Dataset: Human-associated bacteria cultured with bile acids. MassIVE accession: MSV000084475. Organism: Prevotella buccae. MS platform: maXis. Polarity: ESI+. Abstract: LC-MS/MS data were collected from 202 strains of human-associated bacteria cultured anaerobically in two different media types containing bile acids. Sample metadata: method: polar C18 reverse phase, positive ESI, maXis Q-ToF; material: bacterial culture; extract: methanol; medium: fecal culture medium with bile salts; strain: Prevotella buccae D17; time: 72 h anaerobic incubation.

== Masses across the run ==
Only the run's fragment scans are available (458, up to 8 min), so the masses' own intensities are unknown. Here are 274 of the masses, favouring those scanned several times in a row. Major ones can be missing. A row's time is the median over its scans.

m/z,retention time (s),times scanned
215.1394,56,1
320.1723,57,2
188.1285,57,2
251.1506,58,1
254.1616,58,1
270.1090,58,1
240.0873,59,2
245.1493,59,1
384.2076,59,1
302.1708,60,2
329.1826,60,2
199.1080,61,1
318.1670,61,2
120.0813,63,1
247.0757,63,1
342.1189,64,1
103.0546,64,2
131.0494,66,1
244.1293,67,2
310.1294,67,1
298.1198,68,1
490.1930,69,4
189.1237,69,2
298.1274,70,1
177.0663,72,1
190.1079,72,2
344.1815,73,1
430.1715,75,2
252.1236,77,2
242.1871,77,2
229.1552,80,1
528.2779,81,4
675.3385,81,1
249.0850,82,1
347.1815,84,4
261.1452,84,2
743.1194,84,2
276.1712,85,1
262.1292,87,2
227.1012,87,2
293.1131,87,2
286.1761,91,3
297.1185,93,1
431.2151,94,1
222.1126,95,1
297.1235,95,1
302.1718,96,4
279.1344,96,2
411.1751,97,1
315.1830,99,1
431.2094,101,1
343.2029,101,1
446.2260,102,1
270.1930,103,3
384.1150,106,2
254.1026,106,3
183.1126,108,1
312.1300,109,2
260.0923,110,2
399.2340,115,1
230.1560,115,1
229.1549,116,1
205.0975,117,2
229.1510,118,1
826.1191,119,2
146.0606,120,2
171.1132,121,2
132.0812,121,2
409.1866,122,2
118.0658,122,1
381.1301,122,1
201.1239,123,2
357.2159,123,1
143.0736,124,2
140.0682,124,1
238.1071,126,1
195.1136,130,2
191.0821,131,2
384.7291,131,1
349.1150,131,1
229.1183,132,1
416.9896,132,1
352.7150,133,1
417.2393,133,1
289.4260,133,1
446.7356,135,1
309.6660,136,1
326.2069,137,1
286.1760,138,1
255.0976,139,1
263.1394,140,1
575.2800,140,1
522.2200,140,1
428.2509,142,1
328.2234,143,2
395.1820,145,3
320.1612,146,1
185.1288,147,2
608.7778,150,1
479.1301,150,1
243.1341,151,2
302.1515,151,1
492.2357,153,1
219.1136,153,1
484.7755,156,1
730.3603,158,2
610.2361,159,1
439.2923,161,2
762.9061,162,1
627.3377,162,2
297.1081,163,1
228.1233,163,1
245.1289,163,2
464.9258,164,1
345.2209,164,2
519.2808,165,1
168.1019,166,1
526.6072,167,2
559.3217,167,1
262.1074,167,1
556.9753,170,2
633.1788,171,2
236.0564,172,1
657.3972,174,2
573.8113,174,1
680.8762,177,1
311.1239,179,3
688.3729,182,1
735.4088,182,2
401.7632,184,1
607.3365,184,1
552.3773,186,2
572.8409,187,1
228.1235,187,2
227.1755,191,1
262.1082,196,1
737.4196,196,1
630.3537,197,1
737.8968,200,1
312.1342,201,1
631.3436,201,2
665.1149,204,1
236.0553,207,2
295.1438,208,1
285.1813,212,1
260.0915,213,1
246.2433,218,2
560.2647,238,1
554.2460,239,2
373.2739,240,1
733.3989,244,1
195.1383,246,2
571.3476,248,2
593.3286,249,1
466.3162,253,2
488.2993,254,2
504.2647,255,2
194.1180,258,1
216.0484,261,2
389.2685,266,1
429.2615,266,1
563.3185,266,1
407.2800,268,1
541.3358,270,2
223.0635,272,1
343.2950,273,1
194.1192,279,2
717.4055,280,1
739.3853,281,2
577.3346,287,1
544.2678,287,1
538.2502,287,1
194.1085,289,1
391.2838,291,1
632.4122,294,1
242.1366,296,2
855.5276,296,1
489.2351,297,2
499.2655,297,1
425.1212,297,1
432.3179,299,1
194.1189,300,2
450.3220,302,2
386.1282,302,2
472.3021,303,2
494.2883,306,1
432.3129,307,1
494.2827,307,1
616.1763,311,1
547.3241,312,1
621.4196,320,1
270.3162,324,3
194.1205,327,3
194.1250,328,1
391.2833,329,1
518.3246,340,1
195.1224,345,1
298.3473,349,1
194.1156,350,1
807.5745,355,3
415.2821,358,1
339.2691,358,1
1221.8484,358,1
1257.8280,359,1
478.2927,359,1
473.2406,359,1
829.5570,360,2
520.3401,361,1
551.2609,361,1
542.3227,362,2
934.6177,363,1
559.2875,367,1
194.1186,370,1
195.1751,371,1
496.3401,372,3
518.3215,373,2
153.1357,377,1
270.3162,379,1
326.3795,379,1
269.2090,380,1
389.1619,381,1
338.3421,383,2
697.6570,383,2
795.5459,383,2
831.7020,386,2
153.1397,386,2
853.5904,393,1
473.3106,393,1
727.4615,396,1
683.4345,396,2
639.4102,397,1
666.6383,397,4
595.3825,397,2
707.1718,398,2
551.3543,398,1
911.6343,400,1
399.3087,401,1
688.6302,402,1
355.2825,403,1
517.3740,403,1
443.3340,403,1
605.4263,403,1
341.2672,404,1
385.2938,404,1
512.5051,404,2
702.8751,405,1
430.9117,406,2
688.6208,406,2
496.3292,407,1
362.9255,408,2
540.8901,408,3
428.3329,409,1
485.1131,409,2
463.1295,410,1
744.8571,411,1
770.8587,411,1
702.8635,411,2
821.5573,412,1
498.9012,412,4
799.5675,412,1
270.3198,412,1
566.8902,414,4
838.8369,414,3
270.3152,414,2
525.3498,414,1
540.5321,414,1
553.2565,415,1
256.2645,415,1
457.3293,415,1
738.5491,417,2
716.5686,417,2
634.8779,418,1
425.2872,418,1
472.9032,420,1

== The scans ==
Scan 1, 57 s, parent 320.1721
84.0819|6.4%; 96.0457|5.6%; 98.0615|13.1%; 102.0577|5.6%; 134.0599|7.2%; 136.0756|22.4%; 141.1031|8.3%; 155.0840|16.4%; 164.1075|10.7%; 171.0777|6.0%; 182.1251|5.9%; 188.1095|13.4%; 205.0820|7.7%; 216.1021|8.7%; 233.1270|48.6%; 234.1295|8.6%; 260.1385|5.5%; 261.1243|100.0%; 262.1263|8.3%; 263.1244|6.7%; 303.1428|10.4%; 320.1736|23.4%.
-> Tentatively N=C(N)NCCCC1NC(=O)C(Cc2ccc(O)cc2)NC1=O or a related isomer (C15H21N5O3, [M+H]+).
Annotated peaks:
  m/z 320.1736 C15H22N5O3+ precursor
  m/z 261.1243 C14H17N2O3+ loss of CH5N3
  m/z 260.1385 C14H18N3O2+ loss of CH4N2O
  m/z 233.1270 C11H15N5O+•
  m/z 216.1021 C13H14NO2+
  m/z 164.1075 C10H14NO+
  m/z 141.1031 C7H13N2O+
  m/z 136.0756 C8H10NO+
  m/z 134.0599 C8H8NO+

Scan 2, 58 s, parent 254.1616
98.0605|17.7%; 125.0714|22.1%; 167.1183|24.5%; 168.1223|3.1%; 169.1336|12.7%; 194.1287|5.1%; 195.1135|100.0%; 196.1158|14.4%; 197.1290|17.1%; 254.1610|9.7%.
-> Tentatively Verpacamide A, NC(N)=NCCCC1NC(=O)C2CCCN2C1=O or a related isomer (C11H19N5O2, [M+H]+).
Annotated peaks:
  m/z 254.1610 C11H20N5O2+ precursor
  m/z 197.1290 C10H17N2O2+ loss of CH3N3
  m/z 195.1135 C10H15N2O2+ loss of CH5N3
  m/z 194.1287 C10H16N3O+ loss of CH4N2O
  m/z 169.1336 C9H17N2O+ loss of C2H3N3O
  m/z 167.1183 C9H15N2O+ loss of C2H5N3O
  m/z 125.0714 C6H9N2O+
  m/z 98.0605 C5H8NO+

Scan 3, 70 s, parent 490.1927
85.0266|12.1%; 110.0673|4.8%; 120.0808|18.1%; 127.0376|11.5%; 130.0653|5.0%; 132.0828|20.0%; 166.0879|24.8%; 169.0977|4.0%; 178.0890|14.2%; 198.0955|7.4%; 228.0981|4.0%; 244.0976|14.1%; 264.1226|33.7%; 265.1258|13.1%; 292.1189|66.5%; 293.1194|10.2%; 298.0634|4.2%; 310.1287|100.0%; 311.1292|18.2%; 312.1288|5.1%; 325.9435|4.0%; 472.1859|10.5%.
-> C21H32NO12+; most likely C21H31NO12 as [M+H]+. No structure assigned.
Annotated peaks:
  m/z 312.1288 C11H22NO9+
  m/z 310.1287 C15H20NO6+
  m/z 292.1189 C15H18NO5+
  m/z 264.1226 C14H18NO4+
  m/z 244.0976 C14H14NO3+
  m/z 130.0653 C9H8N+
  m/z 120.0808 C8H10N+
Possible structures for C21H31NO12 [M+H]+ (probability):
  O=C(O)C(Cc1ccccc1)NCC1(O)OCC(O)C(OC2OC(CO)C(O)C(O)C2O)C1O 0.24
  O=C(O)C(Cc1ccccc1)NCC1(O)OC(CO)C(OC2OC(CO)C(O)C(O)C2O)C1O (in silico) 0.06
  none of these 0.70

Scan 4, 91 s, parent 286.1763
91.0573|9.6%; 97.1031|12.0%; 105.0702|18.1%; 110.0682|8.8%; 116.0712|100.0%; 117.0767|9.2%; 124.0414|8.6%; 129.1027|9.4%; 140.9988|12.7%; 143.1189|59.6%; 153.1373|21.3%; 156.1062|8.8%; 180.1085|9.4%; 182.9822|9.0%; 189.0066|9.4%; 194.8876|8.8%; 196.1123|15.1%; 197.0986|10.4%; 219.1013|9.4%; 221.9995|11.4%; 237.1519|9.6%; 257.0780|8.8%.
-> C13H24N3O4+; most likely C13H23N3O4 as [M+H]+. No structure assigned.

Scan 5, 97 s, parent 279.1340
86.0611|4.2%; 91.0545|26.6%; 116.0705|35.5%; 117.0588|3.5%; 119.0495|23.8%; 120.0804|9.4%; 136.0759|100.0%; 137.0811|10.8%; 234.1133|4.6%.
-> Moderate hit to tyrosyl-proline, c1(CC(N)C(=O)N2CCCC2C(=O)O)ccc(O)cc1; C14H18N2O4 as [M+H]+. The formula is firmer than the structure.
Annotated peaks:
  m/z 234.1133 C13H16NO3+ loss of CH3NO
  m/z 136.0759 C8H10NO+
  m/z 120.0804 C8H10N+
  m/z 119.0495 C8H7O+
  m/z 116.0705 C5H10NO2+
  m/z 91.0545 C7H7+

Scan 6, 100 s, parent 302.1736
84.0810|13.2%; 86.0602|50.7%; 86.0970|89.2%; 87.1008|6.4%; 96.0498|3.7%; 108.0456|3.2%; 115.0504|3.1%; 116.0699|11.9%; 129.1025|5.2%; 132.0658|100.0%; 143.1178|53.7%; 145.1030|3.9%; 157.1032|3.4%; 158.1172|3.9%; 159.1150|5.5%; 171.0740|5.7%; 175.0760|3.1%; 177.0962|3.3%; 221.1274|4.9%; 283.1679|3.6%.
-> C13H24N3O5+; most likely C13H23N3O5 as [M+H]+. No structure assigned. Class: Carboxylic acids and derivatives.
Annotated peaks:
  m/z 221.1274 C12H17N2O2+
  m/z 143.1178 C7H15N2O+
  m/z 132.0658 C5H10NO3+
  m/z 129.1025 C6H13N2O+
  m/z 116.0699 C5H10NO2+
  m/z 86.0970 C5H12N+
  m/z 86.0602 C4H8NO+
  m/z 84.0810 C5H10N+
Possible structures for C13H23N3O5 [M+H]+ (probability):
  CC(C)CC(NC(=O)CN)C(=O)N1CC(O)CC1C(=O)O 0.27
  CCC(C)C(NC(=O)CN)C(=O)N1CC(O)CC1C(=O)O (in silico) 0.06
  none of these 0.67

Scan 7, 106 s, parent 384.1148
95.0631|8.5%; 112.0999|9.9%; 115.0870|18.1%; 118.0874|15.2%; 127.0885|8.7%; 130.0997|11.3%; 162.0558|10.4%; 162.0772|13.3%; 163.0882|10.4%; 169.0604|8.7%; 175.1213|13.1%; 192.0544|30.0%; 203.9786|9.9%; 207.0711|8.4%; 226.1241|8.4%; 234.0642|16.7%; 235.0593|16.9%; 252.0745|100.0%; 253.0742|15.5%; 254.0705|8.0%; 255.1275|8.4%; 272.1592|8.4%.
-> Likely S-N6-succinyladenosine, O=C(O)CC(Nc1ncnc2c1ncn2C1OC(CO)C(O)C1O)C(=O)O (C14H17N5O8, [M+H]+). Class: Purine nucleosides.
Annotated peaks:
  m/z 252.0745 C11H12N2O5+•
  m/z 234.0642 C11H10N2O4+•
  m/z 169.0604 C7H9N2O3+
  m/z 162.0772 C7H8N5+
  m/z 162.0558 C9H8NO2+
  m/z 115.0870 C5H11N2O+
Possible structures for C14H17N5O8 [M+H]+ (probability):
  S-N6-succinyladenosine, O=C(O)CC(Nc1ncnc2c1ncn2C1OC(CO)C(O)C1O)C(=O)O 0.80
  none of these 0.20

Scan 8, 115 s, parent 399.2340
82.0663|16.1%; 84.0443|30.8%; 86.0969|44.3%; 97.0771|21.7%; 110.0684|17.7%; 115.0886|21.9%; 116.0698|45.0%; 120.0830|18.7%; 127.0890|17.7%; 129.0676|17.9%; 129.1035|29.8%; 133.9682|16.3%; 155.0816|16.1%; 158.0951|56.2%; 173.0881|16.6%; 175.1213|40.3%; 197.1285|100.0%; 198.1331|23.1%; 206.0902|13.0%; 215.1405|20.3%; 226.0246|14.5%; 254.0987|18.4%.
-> Tentatively Pyroglutamylisoleucylarginine, CCC(C)C(NC(=O)C1CCC(=O)N1)C(=O)NC(CCCN=C(N)N)C(=O)O or a related isomer (C17H30N6O5, [M+H]+).
Annotated peaks:
  m/z 215.1405 C13H17N3+•
  m/z 197.1285 C10H17N2O2+
  m/z 155.0816 C7H11N2O2+
  m/z 116.0698 C5H10NO2+
  m/z 86.0969 C5H12N+
  m/z 84.0443 C4H6NO+
Possible structures for C17H30N6O5 [M+H]+ (probability):
  Pyroglutamylisoleucylarginine, CCC(C)C(NC(=O)C1CCC(=O)N1)C(=O)NC(CCCN=C(N)N)C(=O)O 0.15
  CC(C)CC(NC(=O)C1CCC(=O)N1)C(=O)NC(CCCN=C(N)N)C(=O)O 0.05
  none of these 0.80

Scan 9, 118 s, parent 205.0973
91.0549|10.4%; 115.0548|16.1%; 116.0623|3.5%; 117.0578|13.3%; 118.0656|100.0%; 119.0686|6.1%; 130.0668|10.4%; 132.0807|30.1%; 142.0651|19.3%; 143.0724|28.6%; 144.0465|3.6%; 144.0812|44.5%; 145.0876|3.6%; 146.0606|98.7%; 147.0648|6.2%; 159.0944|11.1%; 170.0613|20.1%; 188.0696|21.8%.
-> Neutral formula C11H12N2O2 ([M+H]+); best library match Tryptophan, SMILES NC(Cc1c[nH]c2ccccc12)C(=O)O.
Annotated peaks:
  m/z 188.0696 C11H10NO2+ loss of NH3
  m/z 146.0606 C9H8NO+ loss of C2H5NO
  m/z 144.0812 C10H10N+ loss of CH3NO2
  m/z 143.0724 C10H9N+•
  m/z 142.0651 C10H8N+ loss of CH5NO2
  m/z 132.0807 C9H10N+ (piece *Cc1c[nH]c2ccccc12)
  m/z 118.0656 C8H8N+ (piece *c1c[nH]c2ccccc12)
  m/z 117.0578 C8H7N+•
  m/z 115.0548 C9H7+ loss of C2H6N2O2
  m/z 91.0549 C7H7+

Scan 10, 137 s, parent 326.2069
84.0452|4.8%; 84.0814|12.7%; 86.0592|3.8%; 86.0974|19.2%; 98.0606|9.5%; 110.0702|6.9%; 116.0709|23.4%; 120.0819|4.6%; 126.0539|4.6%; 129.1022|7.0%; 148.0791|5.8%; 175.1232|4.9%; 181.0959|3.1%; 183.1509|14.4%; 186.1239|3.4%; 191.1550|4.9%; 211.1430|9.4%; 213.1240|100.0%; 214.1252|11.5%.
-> Tentatively Ile-Pro-Pro, CCC(C)C(N)C(=O)N1CCCC1C(=O)N1CCCC1C(=O)O or a related isomer (C16H27N3O4, [M+H]+).
Annotated peaks:
  m/z 213.1240 C10H17N2O3+
  m/z 211.1430 C11H19N2O2+
  m/z 191.1550 C12H19N2+
  m/z 175.1232 C11H15N2+
  m/z 129.1022 C6H13N2O+
  m/z 116.0709 C5H10NO2+
  m/z 98.0606 C5H8NO+
  m/z 86.0974 C5H12N+
  m/z 84.0814 C5H10N+
  m/z 84.0452 C4H6NO+
Possible structures for C16H27N3O4 [M+H]+ (probability):
  Ile-Pro-Pro, CCC(C)C(N)C(=O)N1CCCC1C(=O)N1CCCC1C(=O)O 0.33
  Leu-Pro-Pro, CC(C)CC(N)C(=O)N1CCCC1C(=O)N1CCCC1C(=O)O 0.30
  none of these 0.37

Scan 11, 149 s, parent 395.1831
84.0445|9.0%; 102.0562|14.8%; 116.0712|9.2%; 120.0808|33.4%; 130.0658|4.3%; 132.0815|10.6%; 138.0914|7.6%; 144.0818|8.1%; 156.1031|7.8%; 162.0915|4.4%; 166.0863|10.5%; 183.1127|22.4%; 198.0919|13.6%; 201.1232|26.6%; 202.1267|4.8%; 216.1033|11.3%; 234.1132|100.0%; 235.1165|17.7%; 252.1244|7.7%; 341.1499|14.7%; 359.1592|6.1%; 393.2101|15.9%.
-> C19H27N2O7+; most likely C19H26N2O7 as [M+H]+. No structure assigned. Class: Carboxylic acids and derivatives.
Annotated peaks:
  m/z 359.1592 C19H23N2O5+ loss of 2 H2O
  m/z 341.1499 C19H21N2O4+ loss of 3 H2O
  m/z 252.1244 C13H18NO4+
  m/z 234.1132 C13H16NO3+
  m/z 201.1232 C9H17N2O3+
  m/z 198.0919 C13H12NO+
  m/z 183.1127 C9H15N2O2+
  m/z 166.0863 C9H12NO2+
  m/z 162.0915 C10H12NO+
  m/z 138.0914 C8H12NO+
  m/z 132.0815 C9H10N+
  m/z 130.0658 C9H8N+
  m/z 120.0808 C8H10N+
  m/z 116.0712 C5H10NO2+
  m/z 84.0445 C4H6NO+

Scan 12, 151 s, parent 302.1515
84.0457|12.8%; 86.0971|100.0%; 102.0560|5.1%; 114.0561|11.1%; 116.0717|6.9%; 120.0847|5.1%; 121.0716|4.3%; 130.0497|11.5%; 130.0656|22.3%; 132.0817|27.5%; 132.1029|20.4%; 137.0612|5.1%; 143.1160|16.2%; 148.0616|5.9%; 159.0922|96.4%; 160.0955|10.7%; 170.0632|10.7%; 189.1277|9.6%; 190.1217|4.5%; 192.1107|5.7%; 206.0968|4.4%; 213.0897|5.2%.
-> [M+H]+ of C16H19N3O3; probably trp-pro, NC(Cc1c[nH]c2ccccc12)C(=O)N1CCCC1C(=O)O or a near isomer.
Annotated peaks:
  m/z 206.0968 C15H12N+
  m/z 190.1217 C12H16NO+
  m/z 189.1277 C13H17O+
  m/z 159.0922 C10H11N2+
  m/z 132.1029 C6H14NO2+
  m/z 132.0817 C9H10N+
  m/z 130.0656 C9H8N+
  m/z 130.0497 C5H8NO3+
  m/z 86.0971 C5H12N+

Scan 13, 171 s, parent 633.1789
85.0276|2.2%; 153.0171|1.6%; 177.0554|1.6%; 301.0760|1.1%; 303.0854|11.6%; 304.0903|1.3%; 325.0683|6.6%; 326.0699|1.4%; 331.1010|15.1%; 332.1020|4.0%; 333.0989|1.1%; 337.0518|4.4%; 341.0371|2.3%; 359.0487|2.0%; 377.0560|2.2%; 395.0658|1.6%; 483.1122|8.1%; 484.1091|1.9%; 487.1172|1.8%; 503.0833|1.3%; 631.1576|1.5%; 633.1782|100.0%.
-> [M+Na]+ of C28H34O15; probably Hesperidin, COc1ccc(C2CC(=O)c3c(O)cc(OC4OC(COC5OC(C)C(O)C(O)C5O)C(O)C(O)C4O)cc3O2)cc1O or a near isomer. Class: Flavonoids.
Annotated peaks:
  m/z 633.1782 C28H34NaO15+ precursor
  m/z 337.0518 C13H14NaO9+
  m/z 325.0683 C16H14NaO6+
  m/z 301.0760 C9H17O11+
  m/z 177.0554 C10H9O3+
  m/z 85.0276 C4H5O2+
Possible structures for C28H34O15 [M+Na]+ (probability):
  Hesperidin, COc1ccc(C2CC(=O)c3c(O)cc(OC4OC(COC5OC(C)C(O)C(O)C5O)C(O)C(O)C4O)cc3O2)cc1O 0.30
  Neohesperidin, COc1ccc(C2CC(=O)c3c(O)cc(OC4OC(CO)C(O)C(O)C4OC4OC(C)C(O)C(O)C4O)cc3O2)cc1O 0.10
  COc1cc(C2CC(=O)c3c(O)cc(OC4OC(CO)C(O)C(O)C4OC4OC(C)C(O)C(O)C4O)cc3O2)ccc1O 0.04
  none of these 0.56

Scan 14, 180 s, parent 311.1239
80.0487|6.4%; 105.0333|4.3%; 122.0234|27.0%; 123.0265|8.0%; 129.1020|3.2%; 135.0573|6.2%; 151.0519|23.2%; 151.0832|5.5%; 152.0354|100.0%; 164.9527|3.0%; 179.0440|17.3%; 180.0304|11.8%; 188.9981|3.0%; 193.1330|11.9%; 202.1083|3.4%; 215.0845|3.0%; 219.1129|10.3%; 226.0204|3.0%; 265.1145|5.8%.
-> C14H19N2O6+; most likely C14H18N2O6 as [M+H]+. No structure assigned.

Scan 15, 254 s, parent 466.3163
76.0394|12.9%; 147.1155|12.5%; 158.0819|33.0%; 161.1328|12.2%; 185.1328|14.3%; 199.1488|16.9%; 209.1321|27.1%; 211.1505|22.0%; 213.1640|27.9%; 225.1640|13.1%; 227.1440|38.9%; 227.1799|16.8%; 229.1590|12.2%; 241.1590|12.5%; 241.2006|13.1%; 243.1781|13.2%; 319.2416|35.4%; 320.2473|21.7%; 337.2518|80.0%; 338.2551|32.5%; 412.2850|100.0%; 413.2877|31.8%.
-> [M+H]+ of C26H43NO6. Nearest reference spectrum glycocholic acid, CC(CCC(O)=NCC(=O)O)C1CCC2C3C(O)CC4CC(O)CCC4(C)C3CC(O)C12C; the fit is partial, so an isomer is as likely. Belongs to Lipids and lipid-like molecules / Steroids and steroid derivatives.
Annotated peaks:
  m/z 412.2850 C26H38NO3+ loss of 3 H2O
  m/z 337.2518 C24H33O+
  m/z 319.2416 C24H31+
  m/z 241.1590 C17H21O+
  m/z 229.1590 C16H21O+
  m/z 227.1799 C17H23+
  m/z 227.1440 C16H19O+
  m/z 225.1640 C17H21+
  m/z 213.1640 C16H21+
  m/z 209.1321 C16H17+
  m/z 199.1488 C15H19+
  m/z 185.1328 C14H17+
  m/z 161.1328 C12H17+
  m/z 158.0819 C7H12NO3+

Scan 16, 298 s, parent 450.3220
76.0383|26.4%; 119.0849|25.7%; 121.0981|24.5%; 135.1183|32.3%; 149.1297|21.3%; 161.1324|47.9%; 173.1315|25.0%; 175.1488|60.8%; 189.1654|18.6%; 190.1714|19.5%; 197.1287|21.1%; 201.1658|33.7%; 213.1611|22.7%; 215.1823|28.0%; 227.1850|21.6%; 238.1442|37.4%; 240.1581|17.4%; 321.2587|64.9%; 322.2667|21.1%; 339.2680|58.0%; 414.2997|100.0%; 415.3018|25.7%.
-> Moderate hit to Glycoursodeoxycholic acid, CC12CCC(O)CC1CC(O)C1C2CCC2(C)C(C(C)CCC(=O)NCC(=O)O)CCC12; C26H43NO5 as [M+H]+. The formula is firmer than the structure. The isomer glycodeoxycholic acid (CC(CCC(=O)NCC(=O)O)C1CCC2C3CCC4CC(O)CCC4(C)C3CC(O)C12C) fits about as well. Compound class: Lipids and lipid-like molecules > Steroids and steroid derivatives.
Annotated peaks:
  m/z 414.2997 C26H40NO3+ loss of 2 H2O
  m/z 339.2680 C24H35O+
  m/z 321.2587 C24H33+
  m/z 238.1442 C13H20NO3+
  m/z 175.1488 C13H19+
  m/z 161.1324 C12H17+
  m/z 119.0849 C9H11+

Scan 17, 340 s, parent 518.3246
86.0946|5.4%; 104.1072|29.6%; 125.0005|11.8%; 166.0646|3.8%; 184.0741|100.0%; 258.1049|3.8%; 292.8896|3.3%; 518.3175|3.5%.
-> Lipid: LPC 18:3 (C26H48NO7P, [M+H]+).
Annotated peaks:
  m/z 184.0741 C5H15NO4P+
  m/z 125.0005 C2H6O4P+
  m/z 104.1072 C5H14NO+

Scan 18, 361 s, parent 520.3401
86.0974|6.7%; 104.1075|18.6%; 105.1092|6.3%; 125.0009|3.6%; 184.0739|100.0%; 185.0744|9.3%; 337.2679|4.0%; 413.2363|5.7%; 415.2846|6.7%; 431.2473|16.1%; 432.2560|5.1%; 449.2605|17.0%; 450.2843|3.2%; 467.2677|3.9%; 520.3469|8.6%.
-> Level 3: LPC 18:2 | C26H50NO7P | [M+H]+.
Annotated peaks:
  m/z 415.2846 C26H39O4+
  m/z 184.0739 C5H15NO4P+
  m/z 104.1075 C5H14NO+
  m/z 86.0974 C5H12N+

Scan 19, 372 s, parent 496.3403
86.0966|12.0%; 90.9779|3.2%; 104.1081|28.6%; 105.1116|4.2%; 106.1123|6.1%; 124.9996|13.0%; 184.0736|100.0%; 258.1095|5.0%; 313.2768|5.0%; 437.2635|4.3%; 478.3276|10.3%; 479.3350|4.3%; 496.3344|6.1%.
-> Level 3: C24H50NO7P | [M+H]+ | LPC 16:0 or isomer.
Annotated peaks:
  m/z 496.3344 C24H51NO7P+ precursor
  m/z 478.3276 C24H49NO6P+ loss of H2O
  m/z 258.1095 C8H21NO6P+
  m/z 184.0736 C5H15NO4P+
  m/z 124.9996 C2H6O4P+
  m/z 86.0966 C5H12N+

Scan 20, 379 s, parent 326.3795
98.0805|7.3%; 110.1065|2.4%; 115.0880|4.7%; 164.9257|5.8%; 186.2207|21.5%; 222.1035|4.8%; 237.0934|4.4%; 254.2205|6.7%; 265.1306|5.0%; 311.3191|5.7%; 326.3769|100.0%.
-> Tentatively Didecyl-dimethylammonium, CCCCCCCCCC[N+](C)(C)CCCCCCCCCC or a related isomer (C22H48N, [M]+).

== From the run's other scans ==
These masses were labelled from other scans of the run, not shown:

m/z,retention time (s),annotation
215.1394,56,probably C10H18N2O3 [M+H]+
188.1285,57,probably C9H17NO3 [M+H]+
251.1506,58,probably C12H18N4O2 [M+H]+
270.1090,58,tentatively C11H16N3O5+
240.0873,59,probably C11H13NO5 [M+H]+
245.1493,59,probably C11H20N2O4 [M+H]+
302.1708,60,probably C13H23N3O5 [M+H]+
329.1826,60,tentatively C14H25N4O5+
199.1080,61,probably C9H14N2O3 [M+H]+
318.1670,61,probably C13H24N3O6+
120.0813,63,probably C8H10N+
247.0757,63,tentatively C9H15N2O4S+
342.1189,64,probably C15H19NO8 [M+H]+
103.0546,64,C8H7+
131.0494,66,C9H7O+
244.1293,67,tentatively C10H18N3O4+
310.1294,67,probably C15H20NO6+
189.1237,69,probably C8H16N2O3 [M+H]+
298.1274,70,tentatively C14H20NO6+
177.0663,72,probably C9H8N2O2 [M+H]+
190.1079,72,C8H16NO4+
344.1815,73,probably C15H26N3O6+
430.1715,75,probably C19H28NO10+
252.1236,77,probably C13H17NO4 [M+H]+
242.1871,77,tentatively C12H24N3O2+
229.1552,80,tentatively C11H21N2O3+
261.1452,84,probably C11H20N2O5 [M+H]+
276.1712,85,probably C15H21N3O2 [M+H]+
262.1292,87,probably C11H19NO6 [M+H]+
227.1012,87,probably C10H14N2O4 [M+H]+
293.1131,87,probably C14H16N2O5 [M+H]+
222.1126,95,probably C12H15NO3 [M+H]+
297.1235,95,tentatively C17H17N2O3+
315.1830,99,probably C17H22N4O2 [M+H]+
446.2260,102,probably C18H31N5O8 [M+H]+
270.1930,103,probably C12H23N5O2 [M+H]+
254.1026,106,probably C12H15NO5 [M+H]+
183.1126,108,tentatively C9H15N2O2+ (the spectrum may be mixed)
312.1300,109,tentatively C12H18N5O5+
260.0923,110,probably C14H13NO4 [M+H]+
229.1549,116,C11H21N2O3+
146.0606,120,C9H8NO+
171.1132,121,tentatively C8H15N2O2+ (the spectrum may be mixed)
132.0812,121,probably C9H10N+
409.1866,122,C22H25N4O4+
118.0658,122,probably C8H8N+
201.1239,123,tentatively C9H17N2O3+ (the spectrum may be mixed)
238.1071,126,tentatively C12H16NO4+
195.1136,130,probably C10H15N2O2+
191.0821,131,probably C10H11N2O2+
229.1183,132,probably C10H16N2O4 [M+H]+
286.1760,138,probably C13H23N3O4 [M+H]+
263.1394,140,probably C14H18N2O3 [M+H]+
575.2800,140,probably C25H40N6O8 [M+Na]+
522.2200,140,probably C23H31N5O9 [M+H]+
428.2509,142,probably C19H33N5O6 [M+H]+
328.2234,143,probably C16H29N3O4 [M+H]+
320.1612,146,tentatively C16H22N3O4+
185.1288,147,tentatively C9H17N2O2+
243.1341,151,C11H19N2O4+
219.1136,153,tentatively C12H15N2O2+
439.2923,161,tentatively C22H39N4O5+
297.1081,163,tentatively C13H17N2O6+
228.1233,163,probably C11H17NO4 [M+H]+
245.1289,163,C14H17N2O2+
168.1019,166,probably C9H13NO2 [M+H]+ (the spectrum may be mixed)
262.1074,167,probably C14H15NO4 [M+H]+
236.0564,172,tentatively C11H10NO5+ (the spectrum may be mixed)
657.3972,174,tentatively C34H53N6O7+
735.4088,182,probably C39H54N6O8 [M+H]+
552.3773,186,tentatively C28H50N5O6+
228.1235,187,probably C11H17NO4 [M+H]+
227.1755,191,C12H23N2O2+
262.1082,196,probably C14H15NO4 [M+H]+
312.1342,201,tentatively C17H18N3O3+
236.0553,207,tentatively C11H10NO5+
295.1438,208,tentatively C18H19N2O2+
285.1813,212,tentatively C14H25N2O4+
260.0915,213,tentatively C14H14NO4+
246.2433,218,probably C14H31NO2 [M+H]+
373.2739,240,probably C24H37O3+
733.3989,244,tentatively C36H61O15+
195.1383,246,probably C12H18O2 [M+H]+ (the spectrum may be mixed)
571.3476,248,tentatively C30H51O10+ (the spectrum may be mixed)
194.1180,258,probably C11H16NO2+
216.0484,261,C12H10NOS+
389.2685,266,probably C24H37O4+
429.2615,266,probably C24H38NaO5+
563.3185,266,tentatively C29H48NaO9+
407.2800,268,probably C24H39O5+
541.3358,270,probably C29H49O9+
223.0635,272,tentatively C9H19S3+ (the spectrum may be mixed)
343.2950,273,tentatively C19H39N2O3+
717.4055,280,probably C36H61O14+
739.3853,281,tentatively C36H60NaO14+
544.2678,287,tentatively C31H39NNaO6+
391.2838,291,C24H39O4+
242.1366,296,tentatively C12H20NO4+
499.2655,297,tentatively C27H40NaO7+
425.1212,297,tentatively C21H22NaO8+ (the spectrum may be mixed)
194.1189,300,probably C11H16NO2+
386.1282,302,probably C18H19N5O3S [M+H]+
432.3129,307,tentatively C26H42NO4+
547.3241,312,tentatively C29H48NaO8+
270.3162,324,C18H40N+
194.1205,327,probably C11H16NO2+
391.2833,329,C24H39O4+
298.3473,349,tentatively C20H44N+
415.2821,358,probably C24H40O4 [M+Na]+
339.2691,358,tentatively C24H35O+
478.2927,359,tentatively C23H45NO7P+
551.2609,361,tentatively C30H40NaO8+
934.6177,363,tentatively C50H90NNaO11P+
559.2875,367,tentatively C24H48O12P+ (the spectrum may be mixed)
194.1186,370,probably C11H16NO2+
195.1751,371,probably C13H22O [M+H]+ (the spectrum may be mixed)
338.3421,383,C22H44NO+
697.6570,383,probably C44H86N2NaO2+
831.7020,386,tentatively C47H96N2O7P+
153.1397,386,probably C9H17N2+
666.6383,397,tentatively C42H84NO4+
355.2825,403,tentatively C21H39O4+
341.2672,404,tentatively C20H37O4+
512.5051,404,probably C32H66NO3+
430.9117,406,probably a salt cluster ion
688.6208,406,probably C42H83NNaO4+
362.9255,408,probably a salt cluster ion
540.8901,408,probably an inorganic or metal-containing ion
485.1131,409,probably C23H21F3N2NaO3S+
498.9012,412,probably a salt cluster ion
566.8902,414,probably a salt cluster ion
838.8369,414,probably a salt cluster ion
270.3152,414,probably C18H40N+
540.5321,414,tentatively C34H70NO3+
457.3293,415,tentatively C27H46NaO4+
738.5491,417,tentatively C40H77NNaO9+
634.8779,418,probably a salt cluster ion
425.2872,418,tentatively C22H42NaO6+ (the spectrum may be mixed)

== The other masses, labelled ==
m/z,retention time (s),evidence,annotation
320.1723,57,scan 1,"tentatively N=C(N)NCCCC1NC(=O)C(Cc2ccc(O)cc2)NC1=O or an isomer, C15H21N5O3 [M+H]+"
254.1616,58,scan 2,"tentatively Verpacamide A or an isomer, C11H19N5O2 [M+H]+"
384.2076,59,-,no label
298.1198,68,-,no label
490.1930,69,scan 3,probably C21H31NO12 [M+H]+
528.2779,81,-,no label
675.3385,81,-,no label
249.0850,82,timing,probably [M+Na]+ of the molecule that gives 227.1012 (C10H14N2O4)
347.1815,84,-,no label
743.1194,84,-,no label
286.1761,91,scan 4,probably C13H23N3O4 [M+H]+
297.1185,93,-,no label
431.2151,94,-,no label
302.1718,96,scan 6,probably C13H23N3O5 [M+H]+
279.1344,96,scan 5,"tentatively tyrosyl-proline or an isomer, C14H18N2O4 [M+H]+"
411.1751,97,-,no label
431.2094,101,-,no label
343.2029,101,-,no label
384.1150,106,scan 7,"likely S-N6-succinyladenosine, C14H17N5O8 [M+H]+"
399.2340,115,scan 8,"tentatively Pyroglutamylisoleucylarginine or an isomer, C17H30N6O5 [M+H]+"
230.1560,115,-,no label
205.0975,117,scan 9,"putatively Tryptophan, C11H12N2O2 [M+H]+"
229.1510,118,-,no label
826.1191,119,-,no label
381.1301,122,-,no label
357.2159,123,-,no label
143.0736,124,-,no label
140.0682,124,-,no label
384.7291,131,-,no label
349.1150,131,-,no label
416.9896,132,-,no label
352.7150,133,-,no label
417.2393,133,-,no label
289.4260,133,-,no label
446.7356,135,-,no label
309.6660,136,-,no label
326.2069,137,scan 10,"tentatively Ile-Pro-Pro or an isomer, C16H27N3O4 [M+H]+"
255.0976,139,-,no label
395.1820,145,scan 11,probably C19H26N2O7 [M+H]+
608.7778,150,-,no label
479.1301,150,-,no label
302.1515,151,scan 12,"likely trp-pro or an isomer, C16H19N3O3 [M+H]+"
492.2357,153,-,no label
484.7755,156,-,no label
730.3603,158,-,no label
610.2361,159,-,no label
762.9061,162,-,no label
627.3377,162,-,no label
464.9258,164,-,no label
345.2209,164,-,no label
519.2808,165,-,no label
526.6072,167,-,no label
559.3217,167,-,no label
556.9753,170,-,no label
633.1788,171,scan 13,"likely Hesperidin or an isomer, C28H34O15 [M+Na]+"
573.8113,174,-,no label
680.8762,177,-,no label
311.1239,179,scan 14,probably C14H18N2O6 [M+H]+
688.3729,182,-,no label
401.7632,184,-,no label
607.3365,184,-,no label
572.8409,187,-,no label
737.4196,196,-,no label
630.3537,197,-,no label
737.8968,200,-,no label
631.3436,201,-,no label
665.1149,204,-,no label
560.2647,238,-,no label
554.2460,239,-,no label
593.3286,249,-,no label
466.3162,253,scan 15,"tentatively glycocholic acid or an isomer, C26H43NO6 [M+H]+"
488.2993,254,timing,probably [M+Na]+ of the molecule that gives 466.3162 (tentatively glycocholic acid or an isomer)
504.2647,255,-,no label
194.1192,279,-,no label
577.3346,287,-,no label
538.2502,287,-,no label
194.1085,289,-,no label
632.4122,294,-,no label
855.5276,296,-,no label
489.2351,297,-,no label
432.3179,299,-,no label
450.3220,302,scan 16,"tentatively Glycoursodeoxycholic acid or an isomer, C26H43NO5 [M+H]+"
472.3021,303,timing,probably [M+Na]+ of the molecule that gives 450.3220 (tentatively Glycoursodeoxycholic acid or an isomer)
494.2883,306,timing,probably [M+2Na-H]+ of the molecule that gives 450.3220 (tentatively Glycoursodeoxycholic acid or an isomer)
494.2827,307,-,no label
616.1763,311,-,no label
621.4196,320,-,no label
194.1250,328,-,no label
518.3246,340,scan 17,"LPC 18:3, C26H48NO7P [M+H]+"
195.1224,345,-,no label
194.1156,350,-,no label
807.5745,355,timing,probably [2M+Na]+ of the molecule that gives 415.2821 (C24H40O4)
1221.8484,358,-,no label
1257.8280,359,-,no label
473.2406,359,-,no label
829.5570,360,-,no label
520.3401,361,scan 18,"LPC 18:2, C26H50NO7P [M+H]+"
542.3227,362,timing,probably [M+Na]+ of the molecule that gives 520.3401 (LPC 18:2)
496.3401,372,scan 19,"tentatively LPC 16:0 or an isomer, C24H50NO7P [M+H]+"
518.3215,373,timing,probably [M+Na]+ of the molecule that gives 496.3401 (tentatively LPC 16:0 or an isomer)
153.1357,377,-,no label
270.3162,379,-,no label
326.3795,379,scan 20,"tentatively Didecyl-dimethylammonium or an isomer, C22H48N [M]+, usually a lab contaminant"
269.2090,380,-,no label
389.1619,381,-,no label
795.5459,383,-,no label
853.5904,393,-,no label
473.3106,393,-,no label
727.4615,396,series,"likely a PEG-type polymer or detergent, one of a series 44.026 Da apart in neutral mass"
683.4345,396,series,"likely a PEG-type polymer or detergent, one of a series 44.026 Da apart in neutral mass"
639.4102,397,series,"likely a PEG-type polymer or detergent, one of a series 44.026 Da apart in neutral mass"
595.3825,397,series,"likely a PEG-type polymer or detergent, one of a series 44.026 Da apart in neutral mass"
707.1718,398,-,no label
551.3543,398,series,"likely a PEG-type polymer or detergent, one of a series 44.026 Da apart in neutral mass"
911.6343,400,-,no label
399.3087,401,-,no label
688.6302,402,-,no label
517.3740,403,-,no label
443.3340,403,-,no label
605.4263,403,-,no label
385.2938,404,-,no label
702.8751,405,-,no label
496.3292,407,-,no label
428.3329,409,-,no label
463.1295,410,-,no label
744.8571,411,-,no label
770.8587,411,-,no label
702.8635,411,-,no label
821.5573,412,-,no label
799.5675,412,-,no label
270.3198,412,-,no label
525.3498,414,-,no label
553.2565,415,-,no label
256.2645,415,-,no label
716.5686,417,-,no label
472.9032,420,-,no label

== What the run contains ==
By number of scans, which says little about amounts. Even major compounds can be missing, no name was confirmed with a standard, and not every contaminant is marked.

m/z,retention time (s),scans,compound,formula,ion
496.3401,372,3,tentatively LPC 16:0 or an isomer,C24H50NO7P,[M+H]+
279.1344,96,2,tentatively tyrosyl-proline or an isomer,C14H18N2O4,[M+H]+
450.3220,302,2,tentatively Glycoursodeoxycholic acid or an isomer,C26H43NO5,[M+H]+
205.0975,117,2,putatively Tryptophan,C11H12N2O2,[M+H]+
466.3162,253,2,tentatively glycocholic acid or an isomer,C26H43NO6,[M+H]+
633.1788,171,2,likely Hesperidin or an isomer,C28H34O15,[M+Na]+
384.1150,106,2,likely S-N6-succinyladenosine,C14H17N5O8,[M+H]+
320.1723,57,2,tentatively N=C(N)NCCCC1NC(=O)C(Cc2ccc(O)cc2)NC1=O or an isomer,C15H21N5O3,[M+H]+
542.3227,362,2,LPC 18:2,C26H50NO7P,probably [M+Na]+
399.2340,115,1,tentatively Pyroglutamylisoleucylarginine or an isomer,C17H30N6O5,[M+H]+
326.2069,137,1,tentatively Ile-Pro-Pro or an isomer,C16H27N3O4,[M+H]+
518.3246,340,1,LPC 18:3,C26H48NO7P,[M+H]+
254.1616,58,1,tentatively Verpacamide A or an isomer,C11H19N5O2,[M+H]+
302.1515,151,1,likely trp-pro or an isomer,C16H19N3O3,[M+H]+
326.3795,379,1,"tentatively Didecyl-dimethylammonium or an isomer, usually a lab contaminant",C22H48N,[M]+